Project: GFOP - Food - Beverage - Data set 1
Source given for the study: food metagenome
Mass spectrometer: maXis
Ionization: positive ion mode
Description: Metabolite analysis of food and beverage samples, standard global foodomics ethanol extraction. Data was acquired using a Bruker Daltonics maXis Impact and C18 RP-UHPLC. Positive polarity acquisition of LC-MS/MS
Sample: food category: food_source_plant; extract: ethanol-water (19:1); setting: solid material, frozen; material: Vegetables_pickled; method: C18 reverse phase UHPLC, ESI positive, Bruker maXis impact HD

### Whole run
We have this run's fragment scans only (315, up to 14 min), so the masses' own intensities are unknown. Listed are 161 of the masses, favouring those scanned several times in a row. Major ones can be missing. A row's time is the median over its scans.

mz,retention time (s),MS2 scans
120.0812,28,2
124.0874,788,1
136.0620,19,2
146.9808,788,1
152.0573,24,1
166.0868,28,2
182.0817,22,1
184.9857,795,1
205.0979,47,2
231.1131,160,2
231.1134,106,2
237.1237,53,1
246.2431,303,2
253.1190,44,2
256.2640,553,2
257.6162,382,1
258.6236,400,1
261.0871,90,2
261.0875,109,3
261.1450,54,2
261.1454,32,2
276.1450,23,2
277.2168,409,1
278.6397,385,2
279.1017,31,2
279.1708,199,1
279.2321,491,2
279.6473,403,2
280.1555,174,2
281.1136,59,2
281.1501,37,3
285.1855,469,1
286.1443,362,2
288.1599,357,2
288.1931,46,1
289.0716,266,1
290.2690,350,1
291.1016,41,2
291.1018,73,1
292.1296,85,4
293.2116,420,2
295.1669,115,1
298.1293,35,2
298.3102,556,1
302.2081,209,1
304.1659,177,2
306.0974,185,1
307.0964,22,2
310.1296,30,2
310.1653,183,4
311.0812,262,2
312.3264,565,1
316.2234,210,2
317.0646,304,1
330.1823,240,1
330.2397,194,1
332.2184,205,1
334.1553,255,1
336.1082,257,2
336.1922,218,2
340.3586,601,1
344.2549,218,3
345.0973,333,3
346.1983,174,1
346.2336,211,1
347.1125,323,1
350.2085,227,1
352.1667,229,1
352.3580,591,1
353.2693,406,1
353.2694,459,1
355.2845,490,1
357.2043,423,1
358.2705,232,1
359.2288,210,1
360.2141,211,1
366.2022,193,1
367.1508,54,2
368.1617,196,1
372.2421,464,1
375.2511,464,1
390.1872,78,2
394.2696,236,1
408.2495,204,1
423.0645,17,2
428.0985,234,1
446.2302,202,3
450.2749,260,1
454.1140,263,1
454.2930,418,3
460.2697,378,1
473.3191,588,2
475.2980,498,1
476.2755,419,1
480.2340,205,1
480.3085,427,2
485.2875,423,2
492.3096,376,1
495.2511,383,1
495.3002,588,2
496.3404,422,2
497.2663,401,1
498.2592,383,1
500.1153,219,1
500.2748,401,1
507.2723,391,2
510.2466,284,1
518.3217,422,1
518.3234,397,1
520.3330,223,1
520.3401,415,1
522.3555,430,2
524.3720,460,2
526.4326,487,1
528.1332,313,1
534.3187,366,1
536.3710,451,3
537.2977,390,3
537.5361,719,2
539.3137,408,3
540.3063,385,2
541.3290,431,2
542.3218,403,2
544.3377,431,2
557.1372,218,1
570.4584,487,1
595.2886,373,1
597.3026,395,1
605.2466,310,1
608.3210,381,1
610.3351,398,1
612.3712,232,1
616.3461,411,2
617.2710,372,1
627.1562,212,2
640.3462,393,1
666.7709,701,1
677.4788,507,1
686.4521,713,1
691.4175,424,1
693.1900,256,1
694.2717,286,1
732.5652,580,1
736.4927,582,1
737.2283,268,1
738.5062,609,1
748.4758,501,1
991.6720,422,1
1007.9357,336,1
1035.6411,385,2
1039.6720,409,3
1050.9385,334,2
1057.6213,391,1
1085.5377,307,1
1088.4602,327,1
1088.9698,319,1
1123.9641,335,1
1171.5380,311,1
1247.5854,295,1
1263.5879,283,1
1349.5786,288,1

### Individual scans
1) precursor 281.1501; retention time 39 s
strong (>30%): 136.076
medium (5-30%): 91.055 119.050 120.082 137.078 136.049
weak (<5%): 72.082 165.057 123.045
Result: [M+H]+ of C14H20N2O4: Tyrosyl-Valine, CC(C)C(NC(=O)C(N)Cc1ccc(O)cc1)C(=O)O, or an isomer much like it. Confidence 0.97. Class: Carboxylic acids and derivatives.
Fragment ions:
  91.055 = C7H7+
  119.050 = C8H7O+
  136.076 = C8H10NO+

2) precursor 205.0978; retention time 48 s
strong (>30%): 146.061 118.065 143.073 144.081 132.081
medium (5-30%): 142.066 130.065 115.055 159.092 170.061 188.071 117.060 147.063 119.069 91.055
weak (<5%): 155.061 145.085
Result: C11H12N2O2, seen as [M+H]+. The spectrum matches Tryptophan, NC(Cc1c[nH]c2ccccc12)C(=O)O (MSI level 2). A positional isomer or stereoisomer could give the same spectrum. (Organoheterocyclic compounds / Indoles and derivatives).
Fragment ions:
  91.055 = C7H7+
  115.055 = C9H7+ (loss of C2H6N2O2)
  118.065 = C8H8N+ from *c1c[nH]c2ccccc12
  130.065 = C9H8N+ indolylmethyl (quinolinium)
  132.081 = C9H10N+ from *Cc1c[nH]c2ccccc12
  142.066 = C10H8N+ (loss of CH5NO2)
  143.073 = C10H9N+•
  144.081 = C10H10N+ (loss of CH3NO2)
  146.061 = C9H8NO+ (loss of C2H5NO)
  159.092 = C10H11N2+ tryptophan immonium
  170.061 = C11H8NO+ (loss of H2O + NH3)
  188.071 = C11H10NO2+ (loss of NH3)

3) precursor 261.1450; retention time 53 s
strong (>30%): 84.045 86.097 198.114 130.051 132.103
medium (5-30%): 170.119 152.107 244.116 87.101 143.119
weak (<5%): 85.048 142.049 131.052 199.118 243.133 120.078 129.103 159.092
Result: gamma-Glutamylleucine, C11H20N2O5, [M+H]+, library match (level 2). SMILES CC(C)CC(NC(=O)CCC(N)C(=O)O)C(=O)O Regioisomers cannot be ruled out by MS2. (Organic acids and derivatives > Carboxylic acids and derivatives).
Fragment ions:
  84.045 = C4H6NO+
  86.097 = C5H12N+
  130.051 = C5H8NO3+
  132.103 = C6H14NO2+
  152.107 = C9H14NO+
  198.114 = C10H16NO3+ (loss of CH5NO2)

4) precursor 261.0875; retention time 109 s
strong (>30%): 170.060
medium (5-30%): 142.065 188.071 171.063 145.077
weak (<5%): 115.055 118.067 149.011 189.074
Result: [M+H]+ of C13H12N2O4; best candidate, uncertain: O=C(O)C1Cc2c([nH]c3ccccc23)C(C(=O)O)N1. Confidence 0.59.
Structure candidates for C13H12N2O4 [M+H]+, most likely first:
  O=C(O)C1Cc2c([nH]c3ccccc23)C(C(=O)O)N1, p=0.59
  none of these, p=0.41
Fragment ions:
  142.065 = C10H8N+
  145.077 = C9H9N2+
  170.060 = C11H8NO+ (loss of C2H5NO3)
  188.071 = C11H10NO2+ (loss of C2H3NO2)

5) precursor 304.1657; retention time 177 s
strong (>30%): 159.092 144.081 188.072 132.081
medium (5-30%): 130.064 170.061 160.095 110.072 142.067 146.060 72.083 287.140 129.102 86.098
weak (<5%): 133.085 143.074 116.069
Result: [M+H]+ of C16H21N3O3; probably tryptophylvaline, CC(C)C(NC(=O)C(N)Cc1c[nH]c2ccccc12)C(=O)O or a near isomer. Confidence 0.71. Class: Carboxylic acids and derivatives.
Fragment ions:
  110.072 = C5H8N3+
  129.102 = C6H13N2O+
  132.081 = C9H10N+
  144.081 = C10H10N+
  146.060 = C9H8NO+
  159.092 = C10H11N2+
  170.061 = C11H8NO+
  188.072 = C11H10NO2+
  287.140 = C16H19N2O3+ (loss of NH3)

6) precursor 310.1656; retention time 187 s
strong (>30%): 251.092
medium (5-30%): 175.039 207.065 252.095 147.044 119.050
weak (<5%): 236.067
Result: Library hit: Sinapine; C16H24NO5; [M]+; COc1cc(C=CC(=O)OCC[N+](C)(C)C)cc(OC)c1O. (Phenylpropanoids and polyketides > Cinnamic acids and derivatives).
Fragment ions:
  119.050 = C8H7O+
  147.044 = C9H7O2+ coumaroyl acylium
  207.065 = C11H11O4+ from *C(=O)C=Cc1cc(OC)c(O)c(OC)c1
  251.092 = C13H15O5+ from *CCOC(=O)C=Cc1cc(OC)c(O)c(OC)c1

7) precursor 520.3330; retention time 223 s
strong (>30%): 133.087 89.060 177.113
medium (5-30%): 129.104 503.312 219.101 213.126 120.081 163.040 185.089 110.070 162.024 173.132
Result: Likely undecaethylene glycol, OCCOCCOCCOCCOCCOCCOCCOCCOCCOCCOCCO (C22H46O12, [M+NH4]+). Confidence 0.70. Class: Organooxygen compounds. This scan alone may not settle the call.
Structure candidates for C22H46O12 [M+NH4]+, most likely first:
  undecaethylene glycol, OCCOCCOCCOCCOCCOCCOCCOCCOCCOCCOCCO, p=0.70
  none of these, p=0.30
Fragment ions:
  89.060 = C4H9O2+ from *CCOCCO
  133.087 = C6H13O3+ from *CCOCCOCCO
  163.040 = C9H7O3+
  173.132 = C13H17+
  177.113 = C8H17O4+ from *CCOCCOCCOCCO

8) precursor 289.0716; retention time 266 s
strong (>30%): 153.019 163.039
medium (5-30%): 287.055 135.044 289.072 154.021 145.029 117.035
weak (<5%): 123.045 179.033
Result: C15H12O6, seen as [M+H]+. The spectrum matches Eriodictyol, O=C1CC(c2ccc(O)c(O)c2)Oc2cc(O)cc(O)c21 (MSI level 2). The isomer O=C1c2cc(O)cc(O)c2OCC1c1ccc(O)c(O)c1 fits about as well. Compound class: Phenylpropanoids and polyketides > Flavonoids.
Fragment ions:
  123.045 = C7H7O2+
  135.044 = C8H7O2+
  145.029 = C9H5O2+
  153.019 = C7H5O4+
  163.039 = C9H7O3+
  289.072 = C15H13O6+ precursor

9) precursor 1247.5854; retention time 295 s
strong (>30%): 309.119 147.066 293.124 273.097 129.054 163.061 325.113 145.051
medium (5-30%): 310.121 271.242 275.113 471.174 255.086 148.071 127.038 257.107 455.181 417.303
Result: Tentatively C=CC(C)(CCC=C(C)CCC=C(C)CCC=C(C)COC1OC(COC2OC(C)C(O)C(O)C2O)C(OC2OC(C)C(OC3OC(CO)C(O)C(O)C3O)C(O)C2O)C(O)C1O)OC1OC(CO)C(O)C(O)C1OC1OC(CO)C(O)C(O)C1O or a related isomer (C56H94O30, [M+H]+). Confidence 0.52. Class: Prenol lipids.
Fragment ions:
  147.066 = C6H11O4+
  163.061 = C6H11O5+
  271.242 = C20H31+
  273.097 = C12H17O7+
  275.113 = C12H19O7+
  293.124 = C12H21O8+
  309.119 = C12H21O9+
  325.113 = C12H21O10+
  455.181 = C36H23+

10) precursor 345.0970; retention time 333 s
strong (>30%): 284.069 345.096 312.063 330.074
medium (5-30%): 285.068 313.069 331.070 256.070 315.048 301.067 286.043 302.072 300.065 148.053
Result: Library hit: Eupatorin; C18H16O7; [M+H]+; COc1ccc(-c2cc(=O)c3c(O)c(OC)c(OC)cc3o2)cc1O. Belongs to Phenylpropanoids and polyketides / Flavonoids.
Fragment ions:
  284.069 = C16H12O5+•
  312.063 = C17H12O6+•
  330.074 = C17H14O7+•
  345.096 = C18H17O7+ precursor

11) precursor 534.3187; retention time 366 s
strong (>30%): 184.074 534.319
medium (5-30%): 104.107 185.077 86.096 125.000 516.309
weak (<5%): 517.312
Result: Probably PC 18:2, C26H48NO8P, as [M+H]+. Confidence 0.87.
Fragment ions:
  86.096 = C5H12N+
  104.107 = C5H14NO+
  125.000 = C2H6O4P+
  184.074 = C5H15NO4P+
  516.309 = C26H47NO7P+ (loss of H2O)
  534.319 = C26H49NO8P+ precursor

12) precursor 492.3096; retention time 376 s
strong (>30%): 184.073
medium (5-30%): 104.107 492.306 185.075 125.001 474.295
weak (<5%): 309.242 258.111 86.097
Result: Lipid: LPC 16:2 (C24H46NO7P, [M+H]+). The chain is known only by its carbons and double bonds.
Fragment ions:
  104.107 = C5H14NO+
  125.001 = C2H6O4P+
  184.073 = C5H15NO4P+
  492.306 = C24H47NO7P+ precursor

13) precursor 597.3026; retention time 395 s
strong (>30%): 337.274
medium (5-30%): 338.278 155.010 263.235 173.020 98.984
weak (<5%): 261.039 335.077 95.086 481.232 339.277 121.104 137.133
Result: A weak lead: LPI 18:2, C27H49O12P, [M+H]+. Confidence 0.66.
Fragment ions:
  95.086 = C7H11+
  98.984 = H4O4P+
  155.010 = C3H8O5P+
  261.039 = C13H9O6+
  337.274 = C21H37O3+

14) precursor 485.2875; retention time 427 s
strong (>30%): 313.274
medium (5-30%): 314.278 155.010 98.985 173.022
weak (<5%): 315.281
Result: C22H45O9P, seen as [M+H]+: LPG 16:0. Compound class: lysophosphatidylglycerol.
Fragment ions:
  155.010 = C3H8O5P+
  173.022 = C3H10O6P+
  313.274 = C19H37O3+

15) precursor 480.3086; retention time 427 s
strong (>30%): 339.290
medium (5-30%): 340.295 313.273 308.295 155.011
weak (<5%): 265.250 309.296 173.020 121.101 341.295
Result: lysophosphatidylethanolamine; LPE 18:1; C23H46NO7P; [M+H]+.
Fragment ions:
  155.011 = C3H8O5P+
  308.295 = C20H38NO+
  339.290 = C21H39O3+

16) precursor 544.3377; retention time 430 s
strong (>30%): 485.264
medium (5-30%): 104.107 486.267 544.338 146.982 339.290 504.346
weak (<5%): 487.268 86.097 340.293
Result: Level 3: C26H52NO7P | [M+Na]+ | LPC 18:1 or isomer. The chain is known only by its carbons and double bonds. Belongs to lysophosphatidylcholine.
Fragment ions:
  86.097 = C5H12N+
  104.107 = C5H14NO+
  146.982 = C2H5NaO4P+
  339.290 = C21H39O3+
  485.264 = C23H43NaO7P+ (loss of C3H9N)
  544.338 = C26H52NNaO7P+ precursor

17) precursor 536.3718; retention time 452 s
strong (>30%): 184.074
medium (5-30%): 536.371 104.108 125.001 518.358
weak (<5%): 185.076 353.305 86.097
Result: lysophosphatidylcholine; LPC 19:1; C27H54NO7P; [M+H]+. Double-bond position and branching are not determined.
Fragment ions:
  86.097 = C5H12N+
  104.108 = C5H14NO+
  125.001 = C2H6O4P+
  184.074 = C5H15NO4P+
  353.305 = C22H41O3+
  536.371 = C27H55NO7P+ precursor

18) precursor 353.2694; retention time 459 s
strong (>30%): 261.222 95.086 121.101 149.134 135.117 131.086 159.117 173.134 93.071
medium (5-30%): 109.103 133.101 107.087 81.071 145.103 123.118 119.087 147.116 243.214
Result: [M+H]+ of MG 18:3, C21H36O4. Confidence 0.93.
Fragment ions:
  81.071 = C6H9+
  95.086 = C7H11+
  107.087 = C8H11+
  109.103 = C8H13+
  121.101 = C9H13+
  123.118 = C9H15+
  131.086 = C10H11+
  133.101 = C10H13+
  135.117 = C10H15+
  145.103 = C11H13+
  147.116 = C11H15+
  149.134 = C11H17+
  159.117 = C12H15+
  261.222 = C18H29O+ (loss of C3H8O3)

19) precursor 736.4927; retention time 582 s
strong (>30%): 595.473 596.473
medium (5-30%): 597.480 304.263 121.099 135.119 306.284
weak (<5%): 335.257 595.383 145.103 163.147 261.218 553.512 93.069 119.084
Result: PE 36:6, C41H70NO8P, [M+H]+; phosphatidylethanolamine by its class-specific fragments. Only the total of carbons and double bonds is known.
Fragment ions:
  595.473 = C39H63O4+

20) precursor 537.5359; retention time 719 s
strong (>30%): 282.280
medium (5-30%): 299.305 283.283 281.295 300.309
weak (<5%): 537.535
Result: Tentatively N-[2-(hexadecanoylamino)ethyl]hexadecanamide, CCCCCCCCCCCCCCCC(=O)NCCNC(=O)CCCCCCCCCCCCCCC or a related isomer (C34H68N2O2, [M+H]+). Confidence 0.68. Class: Fatty Acyls.
Fragment ions:
  281.295 = C18H37N2+
  282.280 = C18H36NO+
  299.305 = C18H39N2O+
  537.535 = C34H69N2O2+ precursor

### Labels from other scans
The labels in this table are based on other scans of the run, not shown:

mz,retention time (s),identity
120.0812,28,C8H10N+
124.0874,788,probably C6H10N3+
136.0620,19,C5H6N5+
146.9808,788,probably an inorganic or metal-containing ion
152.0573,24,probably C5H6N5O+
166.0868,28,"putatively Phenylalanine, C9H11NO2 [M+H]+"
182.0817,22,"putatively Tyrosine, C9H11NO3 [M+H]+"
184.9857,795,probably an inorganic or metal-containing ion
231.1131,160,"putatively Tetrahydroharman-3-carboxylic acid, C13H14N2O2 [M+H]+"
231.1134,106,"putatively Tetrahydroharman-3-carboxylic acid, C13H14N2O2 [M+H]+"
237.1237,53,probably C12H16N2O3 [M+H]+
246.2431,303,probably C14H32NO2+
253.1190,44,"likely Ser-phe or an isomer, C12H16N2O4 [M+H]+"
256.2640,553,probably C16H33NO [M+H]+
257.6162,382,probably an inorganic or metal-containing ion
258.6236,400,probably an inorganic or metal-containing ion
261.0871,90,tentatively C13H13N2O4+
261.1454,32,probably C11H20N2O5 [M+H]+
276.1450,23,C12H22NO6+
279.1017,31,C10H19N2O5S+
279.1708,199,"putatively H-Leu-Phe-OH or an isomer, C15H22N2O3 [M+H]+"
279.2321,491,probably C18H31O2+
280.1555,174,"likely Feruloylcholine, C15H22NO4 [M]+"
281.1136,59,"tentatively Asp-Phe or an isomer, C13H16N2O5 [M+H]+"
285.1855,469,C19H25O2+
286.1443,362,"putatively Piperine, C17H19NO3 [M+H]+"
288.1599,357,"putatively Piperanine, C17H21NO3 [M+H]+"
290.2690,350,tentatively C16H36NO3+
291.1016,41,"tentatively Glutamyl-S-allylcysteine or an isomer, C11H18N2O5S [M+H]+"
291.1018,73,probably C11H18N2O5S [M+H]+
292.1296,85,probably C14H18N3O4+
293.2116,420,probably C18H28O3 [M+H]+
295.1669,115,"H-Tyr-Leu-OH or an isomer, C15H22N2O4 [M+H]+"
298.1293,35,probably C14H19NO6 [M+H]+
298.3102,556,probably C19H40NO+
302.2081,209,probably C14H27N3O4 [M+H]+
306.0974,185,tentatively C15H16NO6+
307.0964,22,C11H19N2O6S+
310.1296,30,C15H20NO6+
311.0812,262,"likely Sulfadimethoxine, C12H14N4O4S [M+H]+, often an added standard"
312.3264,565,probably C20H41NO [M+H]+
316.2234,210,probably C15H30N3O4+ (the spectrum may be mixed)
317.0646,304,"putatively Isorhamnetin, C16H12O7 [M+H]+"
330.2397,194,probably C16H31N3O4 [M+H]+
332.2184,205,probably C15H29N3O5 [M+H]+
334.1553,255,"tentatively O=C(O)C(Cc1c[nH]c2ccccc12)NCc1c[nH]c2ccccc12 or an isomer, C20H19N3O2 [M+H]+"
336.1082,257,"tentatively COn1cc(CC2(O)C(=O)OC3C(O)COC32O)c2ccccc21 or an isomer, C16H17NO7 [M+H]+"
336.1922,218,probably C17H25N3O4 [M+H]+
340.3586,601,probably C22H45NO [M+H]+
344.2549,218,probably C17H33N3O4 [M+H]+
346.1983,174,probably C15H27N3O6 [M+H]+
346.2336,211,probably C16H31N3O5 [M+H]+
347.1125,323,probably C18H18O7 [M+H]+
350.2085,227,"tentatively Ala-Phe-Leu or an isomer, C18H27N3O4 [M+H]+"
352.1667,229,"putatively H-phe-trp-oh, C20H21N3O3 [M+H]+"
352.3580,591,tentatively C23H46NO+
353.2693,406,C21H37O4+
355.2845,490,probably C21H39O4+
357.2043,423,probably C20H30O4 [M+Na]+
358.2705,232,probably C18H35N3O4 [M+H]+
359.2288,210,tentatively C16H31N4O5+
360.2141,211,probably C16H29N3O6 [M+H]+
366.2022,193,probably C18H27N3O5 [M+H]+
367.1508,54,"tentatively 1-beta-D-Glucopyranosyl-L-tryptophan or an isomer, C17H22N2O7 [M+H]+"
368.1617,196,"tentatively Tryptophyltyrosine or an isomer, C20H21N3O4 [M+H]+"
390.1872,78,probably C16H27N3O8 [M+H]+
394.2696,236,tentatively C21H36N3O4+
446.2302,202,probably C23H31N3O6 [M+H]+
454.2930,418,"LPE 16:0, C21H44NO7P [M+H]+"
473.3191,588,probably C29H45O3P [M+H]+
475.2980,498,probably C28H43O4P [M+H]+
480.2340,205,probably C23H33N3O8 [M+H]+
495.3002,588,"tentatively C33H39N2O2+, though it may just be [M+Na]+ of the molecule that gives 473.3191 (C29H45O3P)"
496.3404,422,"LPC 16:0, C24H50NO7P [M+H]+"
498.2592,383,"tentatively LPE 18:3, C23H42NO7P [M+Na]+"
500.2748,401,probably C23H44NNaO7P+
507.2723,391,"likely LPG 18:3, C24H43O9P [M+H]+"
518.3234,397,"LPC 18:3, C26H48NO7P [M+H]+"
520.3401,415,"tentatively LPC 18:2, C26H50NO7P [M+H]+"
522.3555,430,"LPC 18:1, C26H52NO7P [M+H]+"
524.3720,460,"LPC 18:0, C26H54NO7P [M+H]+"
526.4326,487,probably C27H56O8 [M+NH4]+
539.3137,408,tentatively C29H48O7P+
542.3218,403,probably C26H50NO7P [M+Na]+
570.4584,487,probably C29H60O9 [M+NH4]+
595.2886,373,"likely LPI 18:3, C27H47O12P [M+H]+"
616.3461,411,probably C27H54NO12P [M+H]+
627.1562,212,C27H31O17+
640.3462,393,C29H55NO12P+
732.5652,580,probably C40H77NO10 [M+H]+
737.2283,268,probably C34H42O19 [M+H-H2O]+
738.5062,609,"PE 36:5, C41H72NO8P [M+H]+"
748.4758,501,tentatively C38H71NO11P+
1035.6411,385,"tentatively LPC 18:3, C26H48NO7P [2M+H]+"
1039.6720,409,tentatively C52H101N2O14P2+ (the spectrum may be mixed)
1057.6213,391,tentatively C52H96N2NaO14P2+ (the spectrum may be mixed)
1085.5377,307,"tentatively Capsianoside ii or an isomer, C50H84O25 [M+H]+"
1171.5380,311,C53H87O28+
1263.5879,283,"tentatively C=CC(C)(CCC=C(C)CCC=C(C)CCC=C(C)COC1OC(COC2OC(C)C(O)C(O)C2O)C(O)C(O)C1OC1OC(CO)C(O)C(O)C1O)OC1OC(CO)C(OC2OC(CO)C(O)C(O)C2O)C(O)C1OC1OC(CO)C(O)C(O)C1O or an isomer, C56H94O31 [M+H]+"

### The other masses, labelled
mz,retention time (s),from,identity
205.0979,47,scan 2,"putatively Tryptophan, C11H12N2O2 [M+H]+"
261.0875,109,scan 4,"tentatively O=C(O)C1Cc2c([nH]c3ccccc23)C(C(=O)O)N1, C13H12N2O4 [M+H]+"
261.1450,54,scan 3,"putatively gamma-Glutamylleucine or an isomer, C11H20N2O5 [M+H]+"
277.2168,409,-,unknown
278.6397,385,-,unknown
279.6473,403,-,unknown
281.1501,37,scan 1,"Tyrosyl-Valine or an isomer, C14H20N2O4 [M+H]+"
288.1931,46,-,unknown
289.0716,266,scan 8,"putatively Eriodictyol or an isomer, C15H12O6 [M+H]+"
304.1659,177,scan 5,"likely tryptophylvaline or an isomer, C16H21N3O3 [M+H]+"
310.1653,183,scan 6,"putatively Sinapine, C16H24NO5 [M]+"
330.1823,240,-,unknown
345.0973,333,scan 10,"putatively Eupatorin, C18H16O7 [M+H]+"
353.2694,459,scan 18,"MG 18:3, C21H36O4 [M+H]+"
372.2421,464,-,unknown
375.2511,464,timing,probably [M+Na]+ of the molecule that gives 353.2694 (MG 18:3)
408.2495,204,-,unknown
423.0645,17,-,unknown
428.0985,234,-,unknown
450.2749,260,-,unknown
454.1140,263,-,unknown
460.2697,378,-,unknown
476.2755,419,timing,probably [M+Na]+ of the molecule that gives 454.2930 (LPE 16:0)
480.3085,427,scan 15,"LPE 18:1, C23H46NO7P [M+H]+"
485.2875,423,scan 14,"putatively LPG 16:0, C22H45O9P [M+H]+"
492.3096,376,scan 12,"LPC 16:2, C24H46NO7P [M+H]+"
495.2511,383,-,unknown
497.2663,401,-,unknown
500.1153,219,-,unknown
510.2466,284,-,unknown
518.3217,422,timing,probably [M+Na]+ of the molecule that gives 496.3404 (LPC 16:0)
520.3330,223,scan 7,"likely undecaethylene glycol, C22H46O12 [M+NH4]+, usually a lab contaminant"
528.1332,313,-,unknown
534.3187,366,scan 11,"likely PC 18:2, C26H48NO8P [M+H]+"
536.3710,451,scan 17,"LPC 19:1, C27H54NO7P [M+H]+"
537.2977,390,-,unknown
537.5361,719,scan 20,"tentatively N-[2-(hexadecanoylamino)ethyl]hexadecanamide or an isomer, C34H68N2O2 [M+H]+, usually a lab contaminant"
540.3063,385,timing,probably [M+Na]+ of the molecule that gives 1035.6411 (tentatively LPC 18:3)
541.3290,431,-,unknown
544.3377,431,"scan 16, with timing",probably [M+Na]+ of the molecule that gives 522.3555 (LPC 18:1)
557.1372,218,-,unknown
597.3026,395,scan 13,"tentatively LPI 18:2, C27H49O12P [M+H]+"
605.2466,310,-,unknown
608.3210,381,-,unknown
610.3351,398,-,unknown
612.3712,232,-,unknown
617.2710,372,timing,probably [M+Na]+ of the molecule that gives 595.2886 (likely LPI 18:3)
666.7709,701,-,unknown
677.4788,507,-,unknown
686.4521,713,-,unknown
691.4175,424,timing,probably [2M+Na]+ of the molecule that gives 357.2043 (C20H30O4)
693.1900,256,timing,probably [2M+Na]+ of the molecule that gives 336.1082 (tentatively COn1cc(CC2(O)C(=O)OC3C(O)COC32O)c2ccccc21 or an isomer)
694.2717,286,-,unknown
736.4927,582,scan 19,"PE 36:6, C41H70NO8P [M+H]+"
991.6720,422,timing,probably [2M+H]+ of the molecule that gives 496.3404 (LPC 16:0)
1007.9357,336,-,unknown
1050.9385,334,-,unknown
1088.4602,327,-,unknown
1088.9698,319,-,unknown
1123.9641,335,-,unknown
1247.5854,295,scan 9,"tentatively C=CC(C)(CCC=C(C)CCC=C(C)CCC=C(C)COC1OC(COC2OC(C)C(O)C(O)C2O)C(OC2OC(C)C(OC3OC(CO)C(O)C(O)C3O)C(O)C2O)C(O)C1O)OC1OC(CO)C(O)C(O)C1OC1OC(CO)C(O)C(O)C1O or an isomer, C56H94O30 [M+H]+"
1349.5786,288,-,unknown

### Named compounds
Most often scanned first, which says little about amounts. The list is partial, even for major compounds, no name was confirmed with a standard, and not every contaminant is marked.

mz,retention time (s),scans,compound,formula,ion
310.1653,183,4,putatively Sinapine,C16H24NO5,[M]+
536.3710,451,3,LPC 19:1,C27H54NO7P,[M+H]+
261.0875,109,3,tentatively O=C(O)C1Cc2c([nH]c3ccccc23)C(C(=O)O)N1,C13H12N2O4,[M+H]+
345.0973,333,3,putatively Eupatorin,C18H16O7,[M+H]+
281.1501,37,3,Tyrosyl-Valine or an isomer,C14H20N2O4,[M+H]+
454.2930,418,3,LPE 16:0,C21H44NO7P,[M+H]+
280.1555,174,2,likely Feruloylcholine,C15H22NO4,[M]+
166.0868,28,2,putatively Phenylalanine,C9H11NO2,[M+H]+
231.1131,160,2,putatively Tetrahydroharman-3-carboxylic acid,C13H14N2O2,[M+H]+
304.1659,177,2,likely tryptophylvaline or an isomer,C16H21N3O3,[M+H]+
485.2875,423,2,putatively LPG 16:0,C22H45O9P,[M+H]+
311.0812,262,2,"likely Sulfadimethoxine, often an added standard",C12H14N4O4S,[M+H]+
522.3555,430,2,LPC 18:1,C26H52NO7P,[M+H]+
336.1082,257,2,tentatively COn1cc(CC2(O)C(=O)OC3C(O)COC32O)c2ccccc21 or an isomer,C16H17NO7,[M+H]+
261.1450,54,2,putatively gamma-Glutamylleucine or an isomer,C11H20N2O5,[M+H]+
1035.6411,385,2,tentatively LPC 18:3,C26H48NO7P,[2M+H]+
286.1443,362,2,putatively Piperine,C17H19NO3,[M+H]+
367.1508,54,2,tentatively 1-beta-D-Glucopyranosyl-L-tryptophan or an isomer,C17H22N2O7,[M+H]+
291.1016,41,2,tentatively Glutamyl-S-allylcysteine or an isomer,C11H18N2O5S,[M+H]+
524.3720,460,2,LPC 18:0,C26H54NO7P,[M+H]+
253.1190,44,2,likely Ser-phe or an isomer,C12H16N2O4,[M+H]+
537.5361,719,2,"tentatively N-[2-(hexadecanoylamino)ethyl]hexadecanamide or an isomer, usually a lab contaminant",C34H68N2O2,[M+H]+
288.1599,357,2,putatively Piperanine,C17H21NO3,[M+H]+
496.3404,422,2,LPC 16:0,C24H50NO7P,[M+H]+
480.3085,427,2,LPE 18:1,C23H46NO7P,[M+H]+
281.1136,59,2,tentatively Asp-Phe or an isomer,C13H16N2O5,[M+H]+
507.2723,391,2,likely LPG 18:3,C24H43O9P,[M+H]+
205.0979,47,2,putatively Tryptophan,C11H12N2O2,[M+H]+
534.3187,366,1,likely PC 18:2,C26H48NO8P,[M+H]+
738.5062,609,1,PE 36:5,C41H72NO8P,[M+H]+
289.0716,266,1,putatively Eriodictyol or an isomer,C15H12O6,[M+H]+
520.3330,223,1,"likely undecaethylene glycol, usually a lab contaminant",C22H46O12,[M+NH4]+
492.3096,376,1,LPC 16:2,C24H46NO7P,[M+H]+
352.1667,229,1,putatively H-phe-trp-oh,C20H21N3O3,[M+H]+
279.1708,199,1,putatively H-Leu-Phe-OH or an isomer,C15H22N2O3,[M+H]+
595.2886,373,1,likely LPI 18:3,C27H47O12P,[M+H]+
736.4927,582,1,PE 36:6,C41H70NO8P,[M+H]+
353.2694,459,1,MG 18:3,C21H36O4,[M+H]+
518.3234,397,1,LPC 18:3,C26H48NO7P,[M+H]+
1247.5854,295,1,tentatively C=CC(C)(CCC=C(C)CCC=C(C)CCC=C(C)COC1OC(COC2OC(C)C(O)C(O)C2O)C(OC2OC(C)C(OC3OC(CO)C(O)C(O)C3O)C(O)C2O)C(O)C1O)OC1OC(CO)C(O)C(O)C1OC1OC(CO)C(O)C(O)C1O or an isomer,C56H94O30,[M+H]+
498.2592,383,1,tentatively LPE 18:3,C23H42NO7P,[M+Na]+
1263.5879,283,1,tentatively C=CC(C)(CCC=C(C)CCC=C(C)CCC=C(C)COC1OC(COC2OC(C)C(O)C(O)C2O)C(O)C(O)C1OC1OC(CO)C(O)C(O)C1O)OC1OC(CO)C(OC2OC(CO)C(O)C(O)C2O)C(O)C1OC1OC(CO)C(O)C(O)C1O or an isomer,C56H94O31,[M+H]+
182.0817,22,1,putatively Tyrosine,C9H11NO3,[M+H]+
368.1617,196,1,tentatively Tryptophyltyrosine or an isomer,C20H21N3O4,[M+H]+
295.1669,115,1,H-Tyr-Leu-OH or an isomer,C15H22N2O4,[M+H]+
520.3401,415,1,tentatively LPC 18:2,C26H50NO7P,[M+H]+
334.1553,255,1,tentatively O=C(O)C(Cc1c[nH]c2ccccc12)NCc1c[nH]c2ccccc12 or an isomer,C20H19N3O2,[M+H]+
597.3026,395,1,tentatively LPI 18:2,C27H49O12P,[M+H]+
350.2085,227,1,tentatively Ala-Phe-Leu or an isomer,C18H27N3O4,[M+H]+
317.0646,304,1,putatively Isorhamnetin,C16H12O7,[M+H]+
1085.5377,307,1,tentatively Capsianoside ii or an isomer,C50H84O25,[M+H]+